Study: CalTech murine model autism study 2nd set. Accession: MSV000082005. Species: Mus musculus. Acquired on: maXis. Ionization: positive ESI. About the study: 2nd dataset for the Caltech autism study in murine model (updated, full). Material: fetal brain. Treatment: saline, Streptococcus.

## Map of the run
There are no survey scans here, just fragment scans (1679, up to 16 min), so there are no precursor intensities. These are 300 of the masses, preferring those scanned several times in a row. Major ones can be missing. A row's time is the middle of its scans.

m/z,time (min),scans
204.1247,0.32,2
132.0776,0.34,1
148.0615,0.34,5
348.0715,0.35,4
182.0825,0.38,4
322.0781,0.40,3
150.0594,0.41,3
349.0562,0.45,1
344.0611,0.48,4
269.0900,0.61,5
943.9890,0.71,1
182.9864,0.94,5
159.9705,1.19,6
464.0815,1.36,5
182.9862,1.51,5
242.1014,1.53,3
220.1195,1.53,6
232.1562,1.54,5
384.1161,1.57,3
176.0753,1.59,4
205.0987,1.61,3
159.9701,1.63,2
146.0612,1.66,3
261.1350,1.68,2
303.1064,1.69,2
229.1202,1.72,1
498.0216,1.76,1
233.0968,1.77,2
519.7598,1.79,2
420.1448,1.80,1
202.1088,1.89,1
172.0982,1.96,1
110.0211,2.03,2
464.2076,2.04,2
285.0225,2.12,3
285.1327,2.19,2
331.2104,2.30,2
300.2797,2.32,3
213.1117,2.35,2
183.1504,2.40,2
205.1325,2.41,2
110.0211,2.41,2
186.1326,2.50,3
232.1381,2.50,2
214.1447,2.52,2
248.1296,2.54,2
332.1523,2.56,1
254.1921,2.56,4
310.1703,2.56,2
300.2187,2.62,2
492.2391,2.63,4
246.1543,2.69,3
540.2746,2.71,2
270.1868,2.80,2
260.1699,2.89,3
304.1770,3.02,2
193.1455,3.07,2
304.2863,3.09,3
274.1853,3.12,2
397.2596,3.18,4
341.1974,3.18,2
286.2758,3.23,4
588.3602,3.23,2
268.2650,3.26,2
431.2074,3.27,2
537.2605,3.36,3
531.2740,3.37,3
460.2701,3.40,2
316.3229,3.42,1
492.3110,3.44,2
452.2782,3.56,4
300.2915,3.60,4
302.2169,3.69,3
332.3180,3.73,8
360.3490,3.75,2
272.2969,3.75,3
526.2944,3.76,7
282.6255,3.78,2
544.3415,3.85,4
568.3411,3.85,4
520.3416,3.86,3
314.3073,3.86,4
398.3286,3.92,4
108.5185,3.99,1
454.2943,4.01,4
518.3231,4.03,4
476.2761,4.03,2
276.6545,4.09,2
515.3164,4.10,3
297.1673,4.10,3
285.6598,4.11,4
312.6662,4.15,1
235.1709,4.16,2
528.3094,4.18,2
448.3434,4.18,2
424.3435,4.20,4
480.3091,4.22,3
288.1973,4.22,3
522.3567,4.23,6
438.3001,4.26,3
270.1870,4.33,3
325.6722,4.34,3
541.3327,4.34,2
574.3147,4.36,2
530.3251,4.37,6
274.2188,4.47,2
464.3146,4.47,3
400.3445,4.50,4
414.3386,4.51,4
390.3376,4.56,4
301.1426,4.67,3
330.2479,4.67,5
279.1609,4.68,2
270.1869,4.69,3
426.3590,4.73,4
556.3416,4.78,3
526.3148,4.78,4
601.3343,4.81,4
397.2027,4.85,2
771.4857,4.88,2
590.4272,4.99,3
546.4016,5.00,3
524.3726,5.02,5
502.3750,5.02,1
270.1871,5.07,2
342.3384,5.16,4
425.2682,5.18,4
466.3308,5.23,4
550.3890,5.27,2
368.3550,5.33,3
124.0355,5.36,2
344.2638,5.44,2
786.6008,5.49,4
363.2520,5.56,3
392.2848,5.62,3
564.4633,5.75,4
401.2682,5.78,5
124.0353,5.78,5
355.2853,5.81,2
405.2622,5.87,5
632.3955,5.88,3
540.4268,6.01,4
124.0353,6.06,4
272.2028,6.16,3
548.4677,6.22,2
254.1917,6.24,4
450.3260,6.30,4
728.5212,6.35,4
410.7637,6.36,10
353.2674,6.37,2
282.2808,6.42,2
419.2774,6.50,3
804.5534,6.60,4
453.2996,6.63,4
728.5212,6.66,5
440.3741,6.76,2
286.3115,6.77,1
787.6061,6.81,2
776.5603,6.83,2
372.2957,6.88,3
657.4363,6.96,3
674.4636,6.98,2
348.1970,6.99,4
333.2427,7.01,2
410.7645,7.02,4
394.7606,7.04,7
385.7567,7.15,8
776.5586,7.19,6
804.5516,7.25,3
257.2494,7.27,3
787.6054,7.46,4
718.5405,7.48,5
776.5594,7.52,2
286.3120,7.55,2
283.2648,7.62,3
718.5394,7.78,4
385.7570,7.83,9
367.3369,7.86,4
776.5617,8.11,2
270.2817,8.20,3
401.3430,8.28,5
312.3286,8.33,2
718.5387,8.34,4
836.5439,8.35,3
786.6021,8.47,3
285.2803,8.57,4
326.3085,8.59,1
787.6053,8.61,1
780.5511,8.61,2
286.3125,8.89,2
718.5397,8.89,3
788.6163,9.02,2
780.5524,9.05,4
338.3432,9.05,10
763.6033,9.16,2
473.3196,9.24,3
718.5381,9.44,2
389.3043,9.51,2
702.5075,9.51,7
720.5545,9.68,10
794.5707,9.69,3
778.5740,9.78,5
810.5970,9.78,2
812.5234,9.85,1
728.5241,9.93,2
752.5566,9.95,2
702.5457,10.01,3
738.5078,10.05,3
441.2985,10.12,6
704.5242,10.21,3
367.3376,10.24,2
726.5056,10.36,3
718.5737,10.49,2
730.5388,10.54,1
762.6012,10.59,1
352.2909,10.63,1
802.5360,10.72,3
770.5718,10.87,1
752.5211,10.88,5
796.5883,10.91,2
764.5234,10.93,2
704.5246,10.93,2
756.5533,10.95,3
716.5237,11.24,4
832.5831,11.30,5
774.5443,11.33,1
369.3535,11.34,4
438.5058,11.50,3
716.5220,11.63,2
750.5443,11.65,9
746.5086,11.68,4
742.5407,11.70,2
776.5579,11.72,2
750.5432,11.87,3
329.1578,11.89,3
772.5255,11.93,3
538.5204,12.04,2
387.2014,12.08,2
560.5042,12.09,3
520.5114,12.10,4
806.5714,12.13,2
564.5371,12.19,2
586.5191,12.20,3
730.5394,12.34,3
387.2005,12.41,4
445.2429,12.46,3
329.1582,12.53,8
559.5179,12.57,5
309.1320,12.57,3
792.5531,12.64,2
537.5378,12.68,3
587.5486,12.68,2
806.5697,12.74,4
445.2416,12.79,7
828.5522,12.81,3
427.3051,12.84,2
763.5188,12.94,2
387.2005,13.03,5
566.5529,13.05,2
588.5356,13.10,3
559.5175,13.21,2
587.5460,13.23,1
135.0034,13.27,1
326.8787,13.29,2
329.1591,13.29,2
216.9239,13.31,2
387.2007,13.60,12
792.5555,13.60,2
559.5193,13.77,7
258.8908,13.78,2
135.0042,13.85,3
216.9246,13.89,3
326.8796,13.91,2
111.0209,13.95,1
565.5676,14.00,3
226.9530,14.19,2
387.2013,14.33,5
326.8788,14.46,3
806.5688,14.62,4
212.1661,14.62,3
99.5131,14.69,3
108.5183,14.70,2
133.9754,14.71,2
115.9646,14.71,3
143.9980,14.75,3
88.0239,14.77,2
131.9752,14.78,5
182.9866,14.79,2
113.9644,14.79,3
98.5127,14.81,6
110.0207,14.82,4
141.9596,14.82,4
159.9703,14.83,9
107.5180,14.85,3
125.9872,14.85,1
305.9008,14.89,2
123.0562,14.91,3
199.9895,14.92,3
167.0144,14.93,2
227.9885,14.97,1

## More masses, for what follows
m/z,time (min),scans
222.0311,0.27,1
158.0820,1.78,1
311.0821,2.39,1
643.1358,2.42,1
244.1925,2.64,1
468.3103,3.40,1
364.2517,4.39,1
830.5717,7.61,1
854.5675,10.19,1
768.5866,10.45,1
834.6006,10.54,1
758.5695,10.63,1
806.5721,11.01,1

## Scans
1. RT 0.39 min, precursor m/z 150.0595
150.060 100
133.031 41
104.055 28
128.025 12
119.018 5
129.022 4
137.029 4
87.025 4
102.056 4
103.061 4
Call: Likely Methionine, CSCCC(N)C(=O)O (C5H11NO2S, [M+H]+). This scan alone may not settle the call. Confidence 0.85.
Ranked candidates for C5H11NO2S [M+H]+:
Methionine, CSCCC(N)C(=O)O 85%
not listed 15%
Annotated peaks:
87.025 C4H7S+ (loss of CH5NO2)
102.056 C4H8NO2+ (loss of CH4S)
119.018 C4H7O2S+ (loss of CH5N)
133.031 C5H9O2S+ (loss of NH3)
150.060 C5H12NO2S+ (precursor)

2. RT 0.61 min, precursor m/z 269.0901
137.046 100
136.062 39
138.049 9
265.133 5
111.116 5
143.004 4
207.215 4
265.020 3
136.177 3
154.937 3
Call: Likely Inosine, O=c1nc[nH]c2c1ncn2C1OC(CO)C(O)C1O (C10H12N4O5, [M+H]+). Confidence 0.89.
Ranked candidates for C10H12N4O5 [M+H]+:
Inosine, O=c1nc[nH]c2c1ncn2C1OC(CO)C(O)C1O 89%
not listed 11%
Annotated peaks:
136.062 C4H10NO4+
137.046 C5H5N4O+

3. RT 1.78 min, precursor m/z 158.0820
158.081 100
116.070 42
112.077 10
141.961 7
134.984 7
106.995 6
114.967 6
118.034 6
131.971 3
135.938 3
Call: Tentatively N-acetylproline, CC(=O)N1CCCC1C(=O)O (C7H11NO3, [M+H]+). Confidence 0.53.
Ranked candidates for C7H11NO3 [M+H]+:
N-acetylproline, CC(=O)N1CCCC1C(=O)O 53%
Hydroxyethylclavam, O=C1CC2OC(CCO)CN12 6%
methyl 2-acetyl-3-iminobutanoate, COC(=O)C(C(C)=N)C(C)=O 3%
not listed 38%
Annotated peaks:
112.077 C6H10NO+ (loss of CH2O2)
116.070 C5H10NO2+ (loss of C2H2O)
158.081 C7H12NO3+ (precursor)

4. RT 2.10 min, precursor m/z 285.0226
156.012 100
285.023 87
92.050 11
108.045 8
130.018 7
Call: C10H9ClN4O2S, seen as [M+H]+. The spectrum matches Sulfachloropyridazine, Nc1ccc(S(=O)(=O)Nc2ccc(Cl)nn2)cc1 (MSI level 2). Alternative with the same formula: Sulfaclozine (Nc1ccc(S(=O)(=O)Nc2cncc(Cl)n2)cc1).
Annotated peaks:
92.050 C6H6N+
108.045 C6H6NO+
130.018 C4H5ClN3+
156.012 C6H6NO2S+
285.023 C10H10ClN4O2S+ (precursor)

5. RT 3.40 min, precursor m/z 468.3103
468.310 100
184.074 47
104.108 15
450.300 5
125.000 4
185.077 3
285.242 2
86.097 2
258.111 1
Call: Lipid: LPC 14:0 (C22H46NO7P, [M+H]+). The spectrum gives chain length, not branching or attachment site.
Annotated peaks:
104.108 C5H14NO+
125.000 C2H6O4P+
285.242 C17H33O3+
450.300 C22H45NO6P+ (loss of H2O)
468.310 C22H47NO7P+ (precursor)

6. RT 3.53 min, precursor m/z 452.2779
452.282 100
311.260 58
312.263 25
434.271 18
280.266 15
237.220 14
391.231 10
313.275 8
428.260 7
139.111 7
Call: Fragments are those of a lysophosphatidylethanolamine. Mass fits LPE 16:1, C21H42NO7P, as [M+H]+. Double-bond position and branching are not determined.
Annotated peaks:
139.111 C9H15O+
237.220 C16H29O+
280.266 C18H34NO+
311.260 C19H35O3+
313.275 C19H37O3+
434.271 C21H41NO6P+ (loss of H2O)
452.282 C21H43NO7P+ (precursor)

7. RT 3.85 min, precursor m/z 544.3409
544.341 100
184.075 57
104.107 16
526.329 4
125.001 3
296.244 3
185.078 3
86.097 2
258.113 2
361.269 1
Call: [M+H]+ of LPC 20:4, C28H50NO7P (rule-based lipid annotation). Double-bond position and branching are not determined.
Annotated peaks:
86.097 C5H12N+
104.107 C5H14NO+
125.001 C2H6O4P+
526.329 C28H49NO6P+ (loss of H2O)
544.341 C28H51NO7P+ (precursor)

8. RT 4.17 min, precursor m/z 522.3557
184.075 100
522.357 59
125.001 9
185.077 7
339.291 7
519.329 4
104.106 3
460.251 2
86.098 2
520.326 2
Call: lysophosphatidylcholine; LPC 18:1; C26H52NO7P; [M+H]+. The chain is known only by its carbons and double bonds.
Annotated peaks:
125.001 C2H6O4P+
339.291 C21H39O3+
522.357 C26H53NO7P+ (precursor)

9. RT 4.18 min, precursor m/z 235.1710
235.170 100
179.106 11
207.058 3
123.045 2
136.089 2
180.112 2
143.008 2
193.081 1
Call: Likely 3,5-Ditert-butyl-4-hydroxybenzaldehyde, CC(C)(C)c1cc(C=O)cc(C(C)(C)C)c1O (C15H22O2, [M+H]+). Confidence 0.87.
Ranked candidates for C15H22O2 [M+H]+:
3,5-Ditert-butyl-4-hydroxybenzaldehyde, CC(C)(C)c1cc(C=O)cc(C(C)(C)C)c1O 87%
3,5-Di-tert-butylsalicylaldehyde, CC(C)(C)c1cc(C=O)c(O)c(C(C)(C)C)c1 5%
not listed 8%
Annotated peaks:
123.045 C7H7O2+
179.106 C11H15O2+ (loss of C4H8)
235.170 C15H23O2+ (precursor)

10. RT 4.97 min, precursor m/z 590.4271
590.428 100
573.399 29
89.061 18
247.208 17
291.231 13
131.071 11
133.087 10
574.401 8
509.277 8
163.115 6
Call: Likely CCCCCCCCCc1ccc(OCCOCCOCCOCCOCCOCCOCCOCCO)cc1 (C31H56O9, [M+NH4]+). Confidence 0.71.
Ranked candidates for C31H56O9 [M+NH4]+:
CCCCCCCCCc1ccc(OCCOCCOCCOCCOCCOCCOCCOCCO)cc1 71%
not listed 29%
Annotated peaks:
131.071 C6H11O3+
247.208 C17H27O+
291.231 C19H31O2+
573.399 C31H57O9+ (loss of NH3)
590.428 C31H60NO9+ (precursor)

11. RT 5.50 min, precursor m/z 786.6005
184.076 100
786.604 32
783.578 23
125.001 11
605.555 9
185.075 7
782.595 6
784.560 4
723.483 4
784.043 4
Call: Lipid: PC 36:2 (C44H84NO8P, [M+H]+).
Annotated peaks:
125.001 C2H6O4P+
605.555 C39H73O4+
786.604 C44H85NO8P+ (precursor)

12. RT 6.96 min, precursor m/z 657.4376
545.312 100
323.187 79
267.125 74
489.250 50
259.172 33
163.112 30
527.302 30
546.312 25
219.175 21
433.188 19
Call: [M+H]+ of C39H60O8; a weak lead is CC(C)(C)c1cc(CCC(=O)OCC(CO)(CO)COC(=O)CCc2cc(C(C)(C)C)c(O)c(C(C)(C)C)c2)cc(C(C)(C)C)c1O or something close to it. Confidence 0.52.
Ranked candidates for C39H60O8 [M+H]+:
CC(C)(C)c1cc(CCC(=O)OCC(CO)(CO)COC(=O)CCc2cc(C(C)(C)C)c(O)c(C(C)(C)C)c2)cc(C(C)(C)C)c1O 36%
CC(C)(C)c1cc(CCC(=O)OCC(C)(COC(=O)CCc2cc(C(C)(C)C)c(O)c(C(C)(C)C)c2)C(O)O)cc(C(C)(C)C)c1O 4%
not listed 60%
Annotated peaks:
163.112 C11H15O+
219.175 C15H23O+
259.172 C17H23O2+
267.125 C14H19O5+
323.187 C18H27O5+
433.188 C23H29O8+
489.250 C27H37O8+
527.302 C31H43O7+
545.312 C31H45O8+

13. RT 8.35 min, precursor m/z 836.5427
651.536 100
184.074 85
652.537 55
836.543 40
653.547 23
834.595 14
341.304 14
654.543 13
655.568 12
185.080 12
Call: Lipid: PS 40:6 (C46H78NO10P, [M+H]+). Sum composition; the individual chains are not resolved.
Annotated peaks:
185.080 C9H13O4+
341.304 C21H41O3+
655.568 C43H75O4+
836.543 C46H79NO10P+ (precursor)

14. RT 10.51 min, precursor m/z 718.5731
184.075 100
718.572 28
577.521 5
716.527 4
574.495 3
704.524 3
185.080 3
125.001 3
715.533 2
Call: Lipid: PC O-32:1 (C40H80NO7P, [M+H]+). Sum composition; the individual chains are not resolved.
Annotated peaks:
577.521 C37H69O4+
718.572 C40H81NO7P+ (precursor)

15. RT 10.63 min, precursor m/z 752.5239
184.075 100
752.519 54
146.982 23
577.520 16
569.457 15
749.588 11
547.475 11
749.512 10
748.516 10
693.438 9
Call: Likely the lipid PC 34:5 (C42H74NO8P, [M+H]+). Confidence 0.81.
Annotated peaks:
547.475 C35H63O4+
577.520 C37H69O4+
752.519 C42H75NO8P+ (precursor)

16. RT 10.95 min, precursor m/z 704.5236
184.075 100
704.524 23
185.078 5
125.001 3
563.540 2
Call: Level 3: PC 30:1 | C38H74NO8P | [M+H]+.

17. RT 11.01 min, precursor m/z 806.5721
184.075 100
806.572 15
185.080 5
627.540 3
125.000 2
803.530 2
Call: Fragments are those of a phosphatidylcholine. Mass fits PC 38:6, C46H80NO8P, as [M+H]+.

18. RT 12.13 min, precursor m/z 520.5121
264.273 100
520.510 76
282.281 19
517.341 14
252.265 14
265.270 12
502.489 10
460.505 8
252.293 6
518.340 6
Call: The fragments point to ceramide: Cer 18:1;O2/16:0, C34H67NO3, [M+H-H2O]+. Double-bond positions are not determined.
Annotated peaks:
282.281 C18H36NO+
520.510 C34H66NO2+ (precursor)

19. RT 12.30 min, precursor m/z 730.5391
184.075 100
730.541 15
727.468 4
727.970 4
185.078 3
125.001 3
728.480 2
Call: Level 3: PC 32:2 | C40H76NO8P | [M+H]+.

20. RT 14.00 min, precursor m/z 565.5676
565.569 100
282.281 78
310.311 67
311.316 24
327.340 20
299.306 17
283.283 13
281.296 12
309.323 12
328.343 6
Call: [M+H]+ of C36H72N2O2; a weak lead is N-[2-(hexadecanoylamino)ethyl]octadecanamide, CCCCCCCCCCCCCCCCCC(=O)NCCNC(=O)CCCCCCCCCCCCCCC or something close to it. Confidence 0.52.
Ranked candidates for C36H72N2O2 [M+H]+:
N-[2-(hexadecanoylamino)ethyl]octadecanamide, CCCCCCCCCCCCCCCCCC(=O)NCCNC(=O)CCCCCCCCCCCCCCC 42%
not listed 58%
Annotated peaks:
281.296 C18H37N2+
282.281 C18H36NO+
299.306 C18H39N2O+
310.311 C20H40NO+
327.340 C20H43N2O+
565.569 C36H73N2O2+ (precursor)

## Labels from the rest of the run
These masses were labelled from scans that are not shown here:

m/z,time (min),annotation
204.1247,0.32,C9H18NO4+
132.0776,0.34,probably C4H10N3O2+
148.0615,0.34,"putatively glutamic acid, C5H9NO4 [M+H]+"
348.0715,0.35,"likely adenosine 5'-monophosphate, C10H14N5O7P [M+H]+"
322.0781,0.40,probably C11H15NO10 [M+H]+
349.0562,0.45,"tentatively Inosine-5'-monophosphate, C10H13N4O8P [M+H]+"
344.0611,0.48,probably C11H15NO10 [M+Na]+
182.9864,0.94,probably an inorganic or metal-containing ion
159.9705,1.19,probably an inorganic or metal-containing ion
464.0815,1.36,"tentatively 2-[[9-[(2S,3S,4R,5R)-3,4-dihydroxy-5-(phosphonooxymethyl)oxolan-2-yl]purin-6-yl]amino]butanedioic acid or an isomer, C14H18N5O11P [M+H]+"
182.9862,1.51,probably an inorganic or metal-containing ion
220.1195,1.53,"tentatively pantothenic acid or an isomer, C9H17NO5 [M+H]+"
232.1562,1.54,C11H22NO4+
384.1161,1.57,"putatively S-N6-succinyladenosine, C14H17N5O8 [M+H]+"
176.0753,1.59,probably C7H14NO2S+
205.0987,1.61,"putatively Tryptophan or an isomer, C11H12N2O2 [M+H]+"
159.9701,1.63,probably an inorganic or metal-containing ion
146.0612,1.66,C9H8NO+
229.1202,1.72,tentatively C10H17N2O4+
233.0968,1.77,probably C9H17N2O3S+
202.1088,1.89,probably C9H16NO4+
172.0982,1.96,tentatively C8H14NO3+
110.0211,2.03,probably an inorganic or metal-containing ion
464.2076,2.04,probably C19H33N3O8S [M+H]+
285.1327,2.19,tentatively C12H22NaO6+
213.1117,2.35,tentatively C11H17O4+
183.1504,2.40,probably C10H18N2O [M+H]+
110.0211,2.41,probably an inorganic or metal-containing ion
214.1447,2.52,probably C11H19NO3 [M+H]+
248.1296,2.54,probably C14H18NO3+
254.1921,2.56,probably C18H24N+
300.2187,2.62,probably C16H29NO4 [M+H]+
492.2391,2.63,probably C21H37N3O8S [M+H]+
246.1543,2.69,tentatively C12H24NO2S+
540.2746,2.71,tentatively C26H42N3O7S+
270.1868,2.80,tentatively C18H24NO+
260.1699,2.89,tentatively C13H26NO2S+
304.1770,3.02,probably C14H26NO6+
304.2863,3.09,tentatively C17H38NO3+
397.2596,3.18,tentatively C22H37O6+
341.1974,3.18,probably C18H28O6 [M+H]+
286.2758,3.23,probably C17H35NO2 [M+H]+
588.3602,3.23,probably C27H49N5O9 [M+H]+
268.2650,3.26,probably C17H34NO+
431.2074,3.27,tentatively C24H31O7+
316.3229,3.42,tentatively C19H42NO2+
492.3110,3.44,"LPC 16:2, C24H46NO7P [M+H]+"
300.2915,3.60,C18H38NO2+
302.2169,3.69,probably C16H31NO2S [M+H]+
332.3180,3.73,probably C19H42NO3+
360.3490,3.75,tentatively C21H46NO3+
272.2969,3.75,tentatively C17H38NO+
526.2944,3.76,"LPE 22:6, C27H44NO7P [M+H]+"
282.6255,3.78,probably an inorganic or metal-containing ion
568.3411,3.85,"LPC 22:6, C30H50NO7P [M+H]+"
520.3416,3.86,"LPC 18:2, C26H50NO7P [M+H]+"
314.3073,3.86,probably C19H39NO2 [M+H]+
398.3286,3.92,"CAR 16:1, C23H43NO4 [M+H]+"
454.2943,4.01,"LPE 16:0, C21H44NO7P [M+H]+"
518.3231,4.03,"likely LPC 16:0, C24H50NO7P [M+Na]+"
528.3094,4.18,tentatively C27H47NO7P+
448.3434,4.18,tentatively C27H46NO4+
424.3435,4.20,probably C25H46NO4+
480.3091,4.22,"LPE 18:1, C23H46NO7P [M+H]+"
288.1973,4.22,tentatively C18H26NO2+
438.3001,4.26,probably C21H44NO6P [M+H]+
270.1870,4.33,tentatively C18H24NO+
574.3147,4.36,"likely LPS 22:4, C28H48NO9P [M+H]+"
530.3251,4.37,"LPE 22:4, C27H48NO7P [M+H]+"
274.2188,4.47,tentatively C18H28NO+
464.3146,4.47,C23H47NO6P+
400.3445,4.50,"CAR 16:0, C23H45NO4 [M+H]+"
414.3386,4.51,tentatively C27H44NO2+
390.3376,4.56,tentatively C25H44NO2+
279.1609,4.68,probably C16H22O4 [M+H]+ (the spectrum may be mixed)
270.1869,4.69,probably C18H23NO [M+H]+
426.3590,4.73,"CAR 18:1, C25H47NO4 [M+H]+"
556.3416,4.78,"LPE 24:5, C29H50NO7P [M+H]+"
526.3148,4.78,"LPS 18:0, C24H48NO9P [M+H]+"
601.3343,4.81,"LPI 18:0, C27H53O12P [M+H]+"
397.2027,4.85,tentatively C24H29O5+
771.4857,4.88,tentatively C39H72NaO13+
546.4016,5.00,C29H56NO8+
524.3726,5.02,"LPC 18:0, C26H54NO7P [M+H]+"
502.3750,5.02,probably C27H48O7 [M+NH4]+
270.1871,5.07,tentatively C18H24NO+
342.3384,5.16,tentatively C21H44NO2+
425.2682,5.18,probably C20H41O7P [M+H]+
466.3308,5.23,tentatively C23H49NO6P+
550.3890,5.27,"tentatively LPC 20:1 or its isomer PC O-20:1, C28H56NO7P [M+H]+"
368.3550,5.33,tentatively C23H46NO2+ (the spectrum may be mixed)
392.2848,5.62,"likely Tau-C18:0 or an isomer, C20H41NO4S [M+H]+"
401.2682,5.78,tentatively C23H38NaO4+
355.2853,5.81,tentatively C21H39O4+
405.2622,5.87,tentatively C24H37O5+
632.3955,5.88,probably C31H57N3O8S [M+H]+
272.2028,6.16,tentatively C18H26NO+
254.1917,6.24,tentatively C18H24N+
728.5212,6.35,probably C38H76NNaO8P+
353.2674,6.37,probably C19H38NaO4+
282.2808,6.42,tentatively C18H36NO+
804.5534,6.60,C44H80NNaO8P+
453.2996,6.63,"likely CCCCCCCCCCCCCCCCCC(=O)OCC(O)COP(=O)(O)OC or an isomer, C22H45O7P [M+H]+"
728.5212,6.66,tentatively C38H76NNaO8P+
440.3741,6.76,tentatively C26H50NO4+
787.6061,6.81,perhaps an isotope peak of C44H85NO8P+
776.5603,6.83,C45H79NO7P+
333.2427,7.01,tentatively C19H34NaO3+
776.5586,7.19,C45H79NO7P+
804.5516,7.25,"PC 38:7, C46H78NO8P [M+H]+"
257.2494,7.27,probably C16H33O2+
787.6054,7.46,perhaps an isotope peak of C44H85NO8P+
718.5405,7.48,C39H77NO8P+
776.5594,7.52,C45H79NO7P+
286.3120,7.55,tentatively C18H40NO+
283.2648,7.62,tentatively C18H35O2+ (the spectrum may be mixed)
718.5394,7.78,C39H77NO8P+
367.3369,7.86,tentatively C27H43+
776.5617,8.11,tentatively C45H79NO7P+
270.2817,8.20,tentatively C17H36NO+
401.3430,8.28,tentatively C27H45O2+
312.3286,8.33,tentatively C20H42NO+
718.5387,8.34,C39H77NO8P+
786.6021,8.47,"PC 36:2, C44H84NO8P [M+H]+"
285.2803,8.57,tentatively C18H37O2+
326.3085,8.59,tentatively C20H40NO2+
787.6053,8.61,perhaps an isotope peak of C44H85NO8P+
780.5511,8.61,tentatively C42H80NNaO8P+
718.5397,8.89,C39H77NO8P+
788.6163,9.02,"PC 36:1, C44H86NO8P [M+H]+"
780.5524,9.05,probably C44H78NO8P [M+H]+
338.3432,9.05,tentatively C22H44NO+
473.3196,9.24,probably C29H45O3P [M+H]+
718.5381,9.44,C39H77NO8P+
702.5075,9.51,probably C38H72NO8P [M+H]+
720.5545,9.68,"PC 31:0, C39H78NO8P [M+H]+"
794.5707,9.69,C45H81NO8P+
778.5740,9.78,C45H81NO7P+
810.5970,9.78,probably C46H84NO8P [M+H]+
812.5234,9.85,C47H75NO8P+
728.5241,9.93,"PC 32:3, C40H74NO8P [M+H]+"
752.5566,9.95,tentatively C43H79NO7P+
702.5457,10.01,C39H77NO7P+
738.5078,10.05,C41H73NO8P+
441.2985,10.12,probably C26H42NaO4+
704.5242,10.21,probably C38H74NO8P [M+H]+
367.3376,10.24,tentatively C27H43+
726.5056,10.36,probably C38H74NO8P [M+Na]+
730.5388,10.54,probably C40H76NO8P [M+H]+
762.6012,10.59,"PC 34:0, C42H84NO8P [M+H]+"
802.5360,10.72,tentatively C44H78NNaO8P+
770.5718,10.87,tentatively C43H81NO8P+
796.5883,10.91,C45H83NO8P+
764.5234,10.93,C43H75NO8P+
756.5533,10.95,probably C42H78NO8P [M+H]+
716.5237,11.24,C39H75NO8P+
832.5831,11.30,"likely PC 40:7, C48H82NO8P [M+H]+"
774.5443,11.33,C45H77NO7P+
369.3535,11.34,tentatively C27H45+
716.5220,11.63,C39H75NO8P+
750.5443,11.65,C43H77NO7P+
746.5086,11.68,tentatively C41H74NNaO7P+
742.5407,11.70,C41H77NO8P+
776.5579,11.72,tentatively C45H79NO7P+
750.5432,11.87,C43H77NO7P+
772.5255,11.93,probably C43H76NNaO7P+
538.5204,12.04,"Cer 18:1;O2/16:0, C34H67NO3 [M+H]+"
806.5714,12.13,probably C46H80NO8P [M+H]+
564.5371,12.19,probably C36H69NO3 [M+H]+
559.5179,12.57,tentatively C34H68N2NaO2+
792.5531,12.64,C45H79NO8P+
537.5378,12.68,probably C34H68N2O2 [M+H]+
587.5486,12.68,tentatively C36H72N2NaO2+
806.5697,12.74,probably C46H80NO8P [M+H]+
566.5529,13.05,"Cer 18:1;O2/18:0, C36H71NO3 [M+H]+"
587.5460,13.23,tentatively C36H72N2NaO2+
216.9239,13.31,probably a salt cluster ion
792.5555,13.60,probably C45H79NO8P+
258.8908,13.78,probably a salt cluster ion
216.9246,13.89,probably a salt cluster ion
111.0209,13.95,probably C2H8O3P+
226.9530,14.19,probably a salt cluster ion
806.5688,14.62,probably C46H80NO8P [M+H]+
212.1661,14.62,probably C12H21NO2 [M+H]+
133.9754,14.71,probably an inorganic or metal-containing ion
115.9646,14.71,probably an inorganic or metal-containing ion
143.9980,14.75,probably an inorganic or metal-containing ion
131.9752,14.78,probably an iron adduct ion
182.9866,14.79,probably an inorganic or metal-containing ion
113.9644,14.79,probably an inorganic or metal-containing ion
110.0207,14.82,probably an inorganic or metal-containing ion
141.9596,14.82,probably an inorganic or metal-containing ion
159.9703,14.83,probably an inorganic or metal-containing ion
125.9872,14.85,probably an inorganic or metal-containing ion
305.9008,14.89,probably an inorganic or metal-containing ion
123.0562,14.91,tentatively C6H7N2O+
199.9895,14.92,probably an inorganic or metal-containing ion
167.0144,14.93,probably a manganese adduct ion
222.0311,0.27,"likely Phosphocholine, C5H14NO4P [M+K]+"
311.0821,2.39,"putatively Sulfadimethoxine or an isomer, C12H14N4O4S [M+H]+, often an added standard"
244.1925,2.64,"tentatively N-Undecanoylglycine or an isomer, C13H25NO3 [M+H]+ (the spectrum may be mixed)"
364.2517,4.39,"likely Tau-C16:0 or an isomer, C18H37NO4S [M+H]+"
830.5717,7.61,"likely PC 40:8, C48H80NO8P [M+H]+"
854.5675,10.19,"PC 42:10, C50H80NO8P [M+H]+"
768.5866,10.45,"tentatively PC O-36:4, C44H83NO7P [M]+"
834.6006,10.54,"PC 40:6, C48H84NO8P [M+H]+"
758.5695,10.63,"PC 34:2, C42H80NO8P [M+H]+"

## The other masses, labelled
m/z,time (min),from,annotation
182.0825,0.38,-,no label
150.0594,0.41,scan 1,"likely Methionine, C5H11NO2S [M+H]+"
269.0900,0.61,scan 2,"likely Inosine, C10H12N4O5 [M+H]+"
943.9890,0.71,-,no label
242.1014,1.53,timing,probably [M+Na]+ of the molecule that gives 220.1195 (tentatively pantothenic acid or an isomer)
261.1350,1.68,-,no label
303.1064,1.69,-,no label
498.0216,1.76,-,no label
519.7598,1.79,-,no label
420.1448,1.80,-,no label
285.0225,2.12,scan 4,"putatively Sulfachloropyridazine or an isomer, C10H9ClN4O2S [M+H]+, often an added standard"
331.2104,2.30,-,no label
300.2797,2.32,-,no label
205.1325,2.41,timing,probably [M+Na]+ of the molecule that gives 183.1504 (C10H18N2O)
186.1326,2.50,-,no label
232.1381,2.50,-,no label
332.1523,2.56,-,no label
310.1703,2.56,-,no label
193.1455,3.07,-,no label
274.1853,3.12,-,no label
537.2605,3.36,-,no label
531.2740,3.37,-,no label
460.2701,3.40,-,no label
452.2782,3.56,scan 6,"LPE 16:1, C21H42NO7P [M+H]+"
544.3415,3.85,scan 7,"LPC 20:4, C28H50NO7P [M+H]+"
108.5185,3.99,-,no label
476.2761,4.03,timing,probably [M+Na]+ of the molecule that gives 454.2943 (LPE 16:0)
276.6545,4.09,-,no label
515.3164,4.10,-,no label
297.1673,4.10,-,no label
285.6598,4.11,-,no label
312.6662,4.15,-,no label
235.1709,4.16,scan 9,"likely 3,5-Ditert-butyl-4-hydroxybenzaldehyde, C15H22O2 [M+H]+, usually a lab contaminant"
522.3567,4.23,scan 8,"LPC 18:1, C26H52NO7P [M+H]+"
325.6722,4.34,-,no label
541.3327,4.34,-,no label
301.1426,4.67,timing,probably [M+Na]+ of the molecule that gives 279.1609 (C16H22O4)
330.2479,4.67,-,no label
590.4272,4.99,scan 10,"likely CCCCCCCCCc1ccc(OCCOCCOCCOCCOCCOCCOCCOCCO)cc1, C31H56O9 [M+NH4]+, usually a lab contaminant"
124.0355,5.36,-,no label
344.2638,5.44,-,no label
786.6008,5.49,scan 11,"PC 36:2, C44H84NO8P [M+H]+"
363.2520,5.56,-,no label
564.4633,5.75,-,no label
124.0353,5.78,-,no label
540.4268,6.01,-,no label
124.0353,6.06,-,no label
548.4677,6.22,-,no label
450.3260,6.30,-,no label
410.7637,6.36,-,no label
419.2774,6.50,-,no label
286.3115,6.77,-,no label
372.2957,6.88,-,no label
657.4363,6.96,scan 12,"tentatively CC(C)(C)c1cc(CCC(=O)OCC(CO)(CO)COC(=O)CCc2cc(C(C)(C)C)c(O)c(C(C)(C)C)c2)cc(C(C)(C)C)c1O or an isomer, C39H60O8 [M+H]+, usually a lab contaminant"
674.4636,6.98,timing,"probably [M+NH4]+ of the molecule that gives 657.4363 (C39H60O8), usually a lab contaminant"
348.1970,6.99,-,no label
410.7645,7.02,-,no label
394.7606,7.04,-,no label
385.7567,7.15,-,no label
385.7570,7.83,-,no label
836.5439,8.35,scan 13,"PS 40:6, C46H78NO10P [M+H]+"
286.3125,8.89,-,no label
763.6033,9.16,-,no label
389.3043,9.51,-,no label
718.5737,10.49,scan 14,"PC O-32:1, C40H80NO7P [M+H]+"
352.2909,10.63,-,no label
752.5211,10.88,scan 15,"likely PC 34:5, C42H74NO8P [M+H]+"
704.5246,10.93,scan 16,"PC 30:1, C38H74NO8P [M+H]+"
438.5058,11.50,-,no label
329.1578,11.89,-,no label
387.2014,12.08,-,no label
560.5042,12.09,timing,probably [M+Na]+ of the molecule that gives 538.5204 (Cer 18:1;O2/16:0)
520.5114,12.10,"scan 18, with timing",probably [M+H-H2O]+ of the molecule that gives 538.5204 (Cer 18:1;O2/16:0)
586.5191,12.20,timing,probably [M+Na]+ of the molecule that gives 564.5371 (C36H69NO3)
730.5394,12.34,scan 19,"PC 32:2, C40H76NO8P [M+H]+"
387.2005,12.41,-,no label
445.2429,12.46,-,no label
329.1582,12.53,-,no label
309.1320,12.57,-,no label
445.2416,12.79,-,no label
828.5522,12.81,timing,probably [M+Na]+ of the molecule that gives 806.5697 (C46H80NO8P)
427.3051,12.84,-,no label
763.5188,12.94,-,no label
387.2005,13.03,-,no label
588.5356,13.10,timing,probably [M+Na]+ of the molecule that gives 566.5529 (Cer 18:1;O2/18:0)
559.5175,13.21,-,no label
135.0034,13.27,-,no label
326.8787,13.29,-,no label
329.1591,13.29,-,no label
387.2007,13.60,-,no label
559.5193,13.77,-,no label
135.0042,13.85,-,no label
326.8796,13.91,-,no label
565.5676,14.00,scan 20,"tentatively N-[2-(hexadecanoylamino)ethyl]octadecanamide or an isomer, C36H72N2O2 [M+H]+, usually a lab contaminant"
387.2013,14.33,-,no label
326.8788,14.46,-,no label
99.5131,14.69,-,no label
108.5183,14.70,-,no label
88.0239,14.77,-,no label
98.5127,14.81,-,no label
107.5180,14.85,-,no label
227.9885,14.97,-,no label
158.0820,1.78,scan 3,"tentatively N-acetylproline, C7H11NO3 [M+H]+"
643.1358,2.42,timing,"probably [2M+Na]+ of the molecule that gives 311.0821 (putatively Sulfadimethoxine or an isomer), often an added standard"
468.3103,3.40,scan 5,"LPC 14:0, C22H46NO7P [M+H]+"
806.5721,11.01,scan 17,"PC 38:6, C46H80NO8P [M+H]+"

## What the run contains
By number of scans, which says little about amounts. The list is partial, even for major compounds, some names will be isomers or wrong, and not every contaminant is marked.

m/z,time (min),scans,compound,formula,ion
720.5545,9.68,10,PC 31:0,C39H78NO8P,[M+H]+
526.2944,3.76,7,LPE 22:6,C27H44NO7P,[M+H]+
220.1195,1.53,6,tentatively pantothenic acid or an isomer,C9H17NO5,[M+H]+
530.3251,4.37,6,LPE 22:4,C27H48NO7P,[M+H]+
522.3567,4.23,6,LPC 18:1,C26H52NO7P,[M+H]+
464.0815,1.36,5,"tentatively 2-[[9-[(2S,3S,4R,5R)-3,4-dihydroxy-5-(phosphonooxymethyl)oxolan-2-yl]purin-6-yl]amino]butanedioic acid or an isomer",C14H18N5O11P,[M+H]+
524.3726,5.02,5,LPC 18:0,C26H54NO7P,[M+H]+
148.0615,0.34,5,putatively glutamic acid,C5H9NO4,[M+H]+
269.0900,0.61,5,likely Inosine,C10H12N4O5,[M+H]+
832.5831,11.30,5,likely PC 40:7,C48H82NO8P,[M+H]+
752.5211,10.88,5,likely PC 34:5,C42H74NO8P,[M+H]+
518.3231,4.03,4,likely LPC 16:0,C24H50NO7P,[M+Na]+
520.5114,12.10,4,Cer 18:1;O2/16:0,C34H67NO3,probably [M+H-H2O]+
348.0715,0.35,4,likely adenosine 5'-monophosphate,C10H14N5O7P,[M+H]+
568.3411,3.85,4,LPC 22:6,C30H50NO7P,[M+H]+
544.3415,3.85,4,LPC 20:4,C28H50NO7P,[M+H]+
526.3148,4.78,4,LPS 18:0,C24H48NO9P,[M+H]+
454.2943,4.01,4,LPE 16:0,C21H44NO7P,[M+H]+
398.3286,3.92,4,CAR 16:1,C23H43NO4,[M+H]+
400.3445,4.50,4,CAR 16:0,C23H45NO4,[M+H]+
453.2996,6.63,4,likely CCCCCCCCCCCCCCCCCC(=O)OCC(O)COP(=O)(O)OC or an isomer,C22H45O7P,[M+H]+
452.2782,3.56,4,LPE 16:1,C21H42NO7P,[M+H]+
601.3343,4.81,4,LPI 18:0,C27H53O12P,[M+H]+
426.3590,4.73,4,CAR 18:1,C25H47NO4,[M+H]+
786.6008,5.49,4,PC 36:2,C44H84NO8P,[M+H]+
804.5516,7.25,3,PC 38:7,C46H78NO8P,[M+H]+
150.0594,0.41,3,likely Methionine,C5H11NO2S,[M+H]+
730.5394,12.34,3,PC 32:2,C40H76NO8P,[M+H]+
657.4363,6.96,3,"tentatively CC(C)(C)c1cc(CCC(=O)OCC(CO)(CO)COC(=O)CCc2cc(C(C)(C)C)c(O)c(C(C)(C)C)c2)cc(C(C)(C)C)c1O or an isomer, usually a lab contaminant",C39H60O8,[M+H]+
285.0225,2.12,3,"putatively Sulfachloropyridazine or an isomer, often an added standard",C10H9ClN4O2S,[M+H]+
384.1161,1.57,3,putatively S-N6-succinyladenosine,C14H17N5O8,[M+H]+
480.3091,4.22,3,LPE 18:1,C23H46NO7P,[M+H]+
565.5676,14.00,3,"tentatively N-[2-(hexadecanoylamino)ethyl]octadecanamide or an isomer, usually a lab contaminant",C36H72N2O2,[M+H]+
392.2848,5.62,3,likely Tau-C18:0 or an isomer,C20H41NO4S,[M+H]+
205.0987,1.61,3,putatively Tryptophan or an isomer,C11H12N2O2,[M+H]+
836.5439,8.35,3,PS 40:6,C46H78NO10P,[M+H]+
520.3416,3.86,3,LPC 18:2,C26H50NO7P,[M+H]+
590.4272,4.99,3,"likely CCCCCCCCCc1ccc(OCCOCCOCCOCCOCCOCCOCCOCCO)cc1, usually a lab contaminant",C31H56O9,[M+NH4]+
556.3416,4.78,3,LPE 24:5,C29H50NO7P,[M+H]+
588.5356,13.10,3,Cer 18:1;O2/18:0,C36H71NO3,probably [M+Na]+
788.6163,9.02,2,PC 36:1,C44H86NO8P,[M+H]+
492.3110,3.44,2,LPC 16:2,C24H46NO7P,[M+H]+
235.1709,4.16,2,"likely 3,5-Ditert-butyl-4-hydroxybenzaldehyde, usually a lab contaminant",C15H22O2,[M+H]+
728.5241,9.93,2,PC 32:3,C40H74NO8P,[M+H]+
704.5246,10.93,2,PC 30:1,C38H74NO8P,[M+H]+
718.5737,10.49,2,PC O-32:1,C40H80NO7P,[M+H]+
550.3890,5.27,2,tentatively LPC 20:1 or its isomer PC O-20:1,C28H56NO7P,[M+H]+
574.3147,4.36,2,likely LPS 22:4,C28H48NO9P,[M+H]+
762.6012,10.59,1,PC 34:0,C42H84NO8P,[M+H]+
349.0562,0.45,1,tentatively Inosine-5'-monophosphate,C10H13N4O8P,[M+H]+
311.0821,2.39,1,"putatively Sulfadimethoxine or an isomer, often an added standard",C12H14N4O4S,[M+H]+
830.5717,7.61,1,likely PC 40:8,C48H80NO8P,[M+H]+
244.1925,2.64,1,tentatively N-Undecanoylglycine or an isomer (the spectrum may be mixed),C13H25NO3,[M+H]+
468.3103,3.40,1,LPC 14:0,C22H46NO7P,[M+H]+
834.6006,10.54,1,PC 40:6,C48H84NO8P,[M+H]+
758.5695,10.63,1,PC 34:2,C42H80NO8P,[M+H]+
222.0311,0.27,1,likely Phosphocholine,C5H14NO4P,[M+K]+
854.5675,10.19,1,PC 42:10,C50H80NO8P,[M+H]+
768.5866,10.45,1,tentatively PC O-36:4,C44H83NO7P,[M]+
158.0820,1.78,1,tentatively N-acetylproline,C7H11NO3,[M+H]+
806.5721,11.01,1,PC 38:6,C46H80NO8P,[M+H]+
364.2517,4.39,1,likely Tau-C16:0 or an isomer,C18H37NO4S,[M+H]+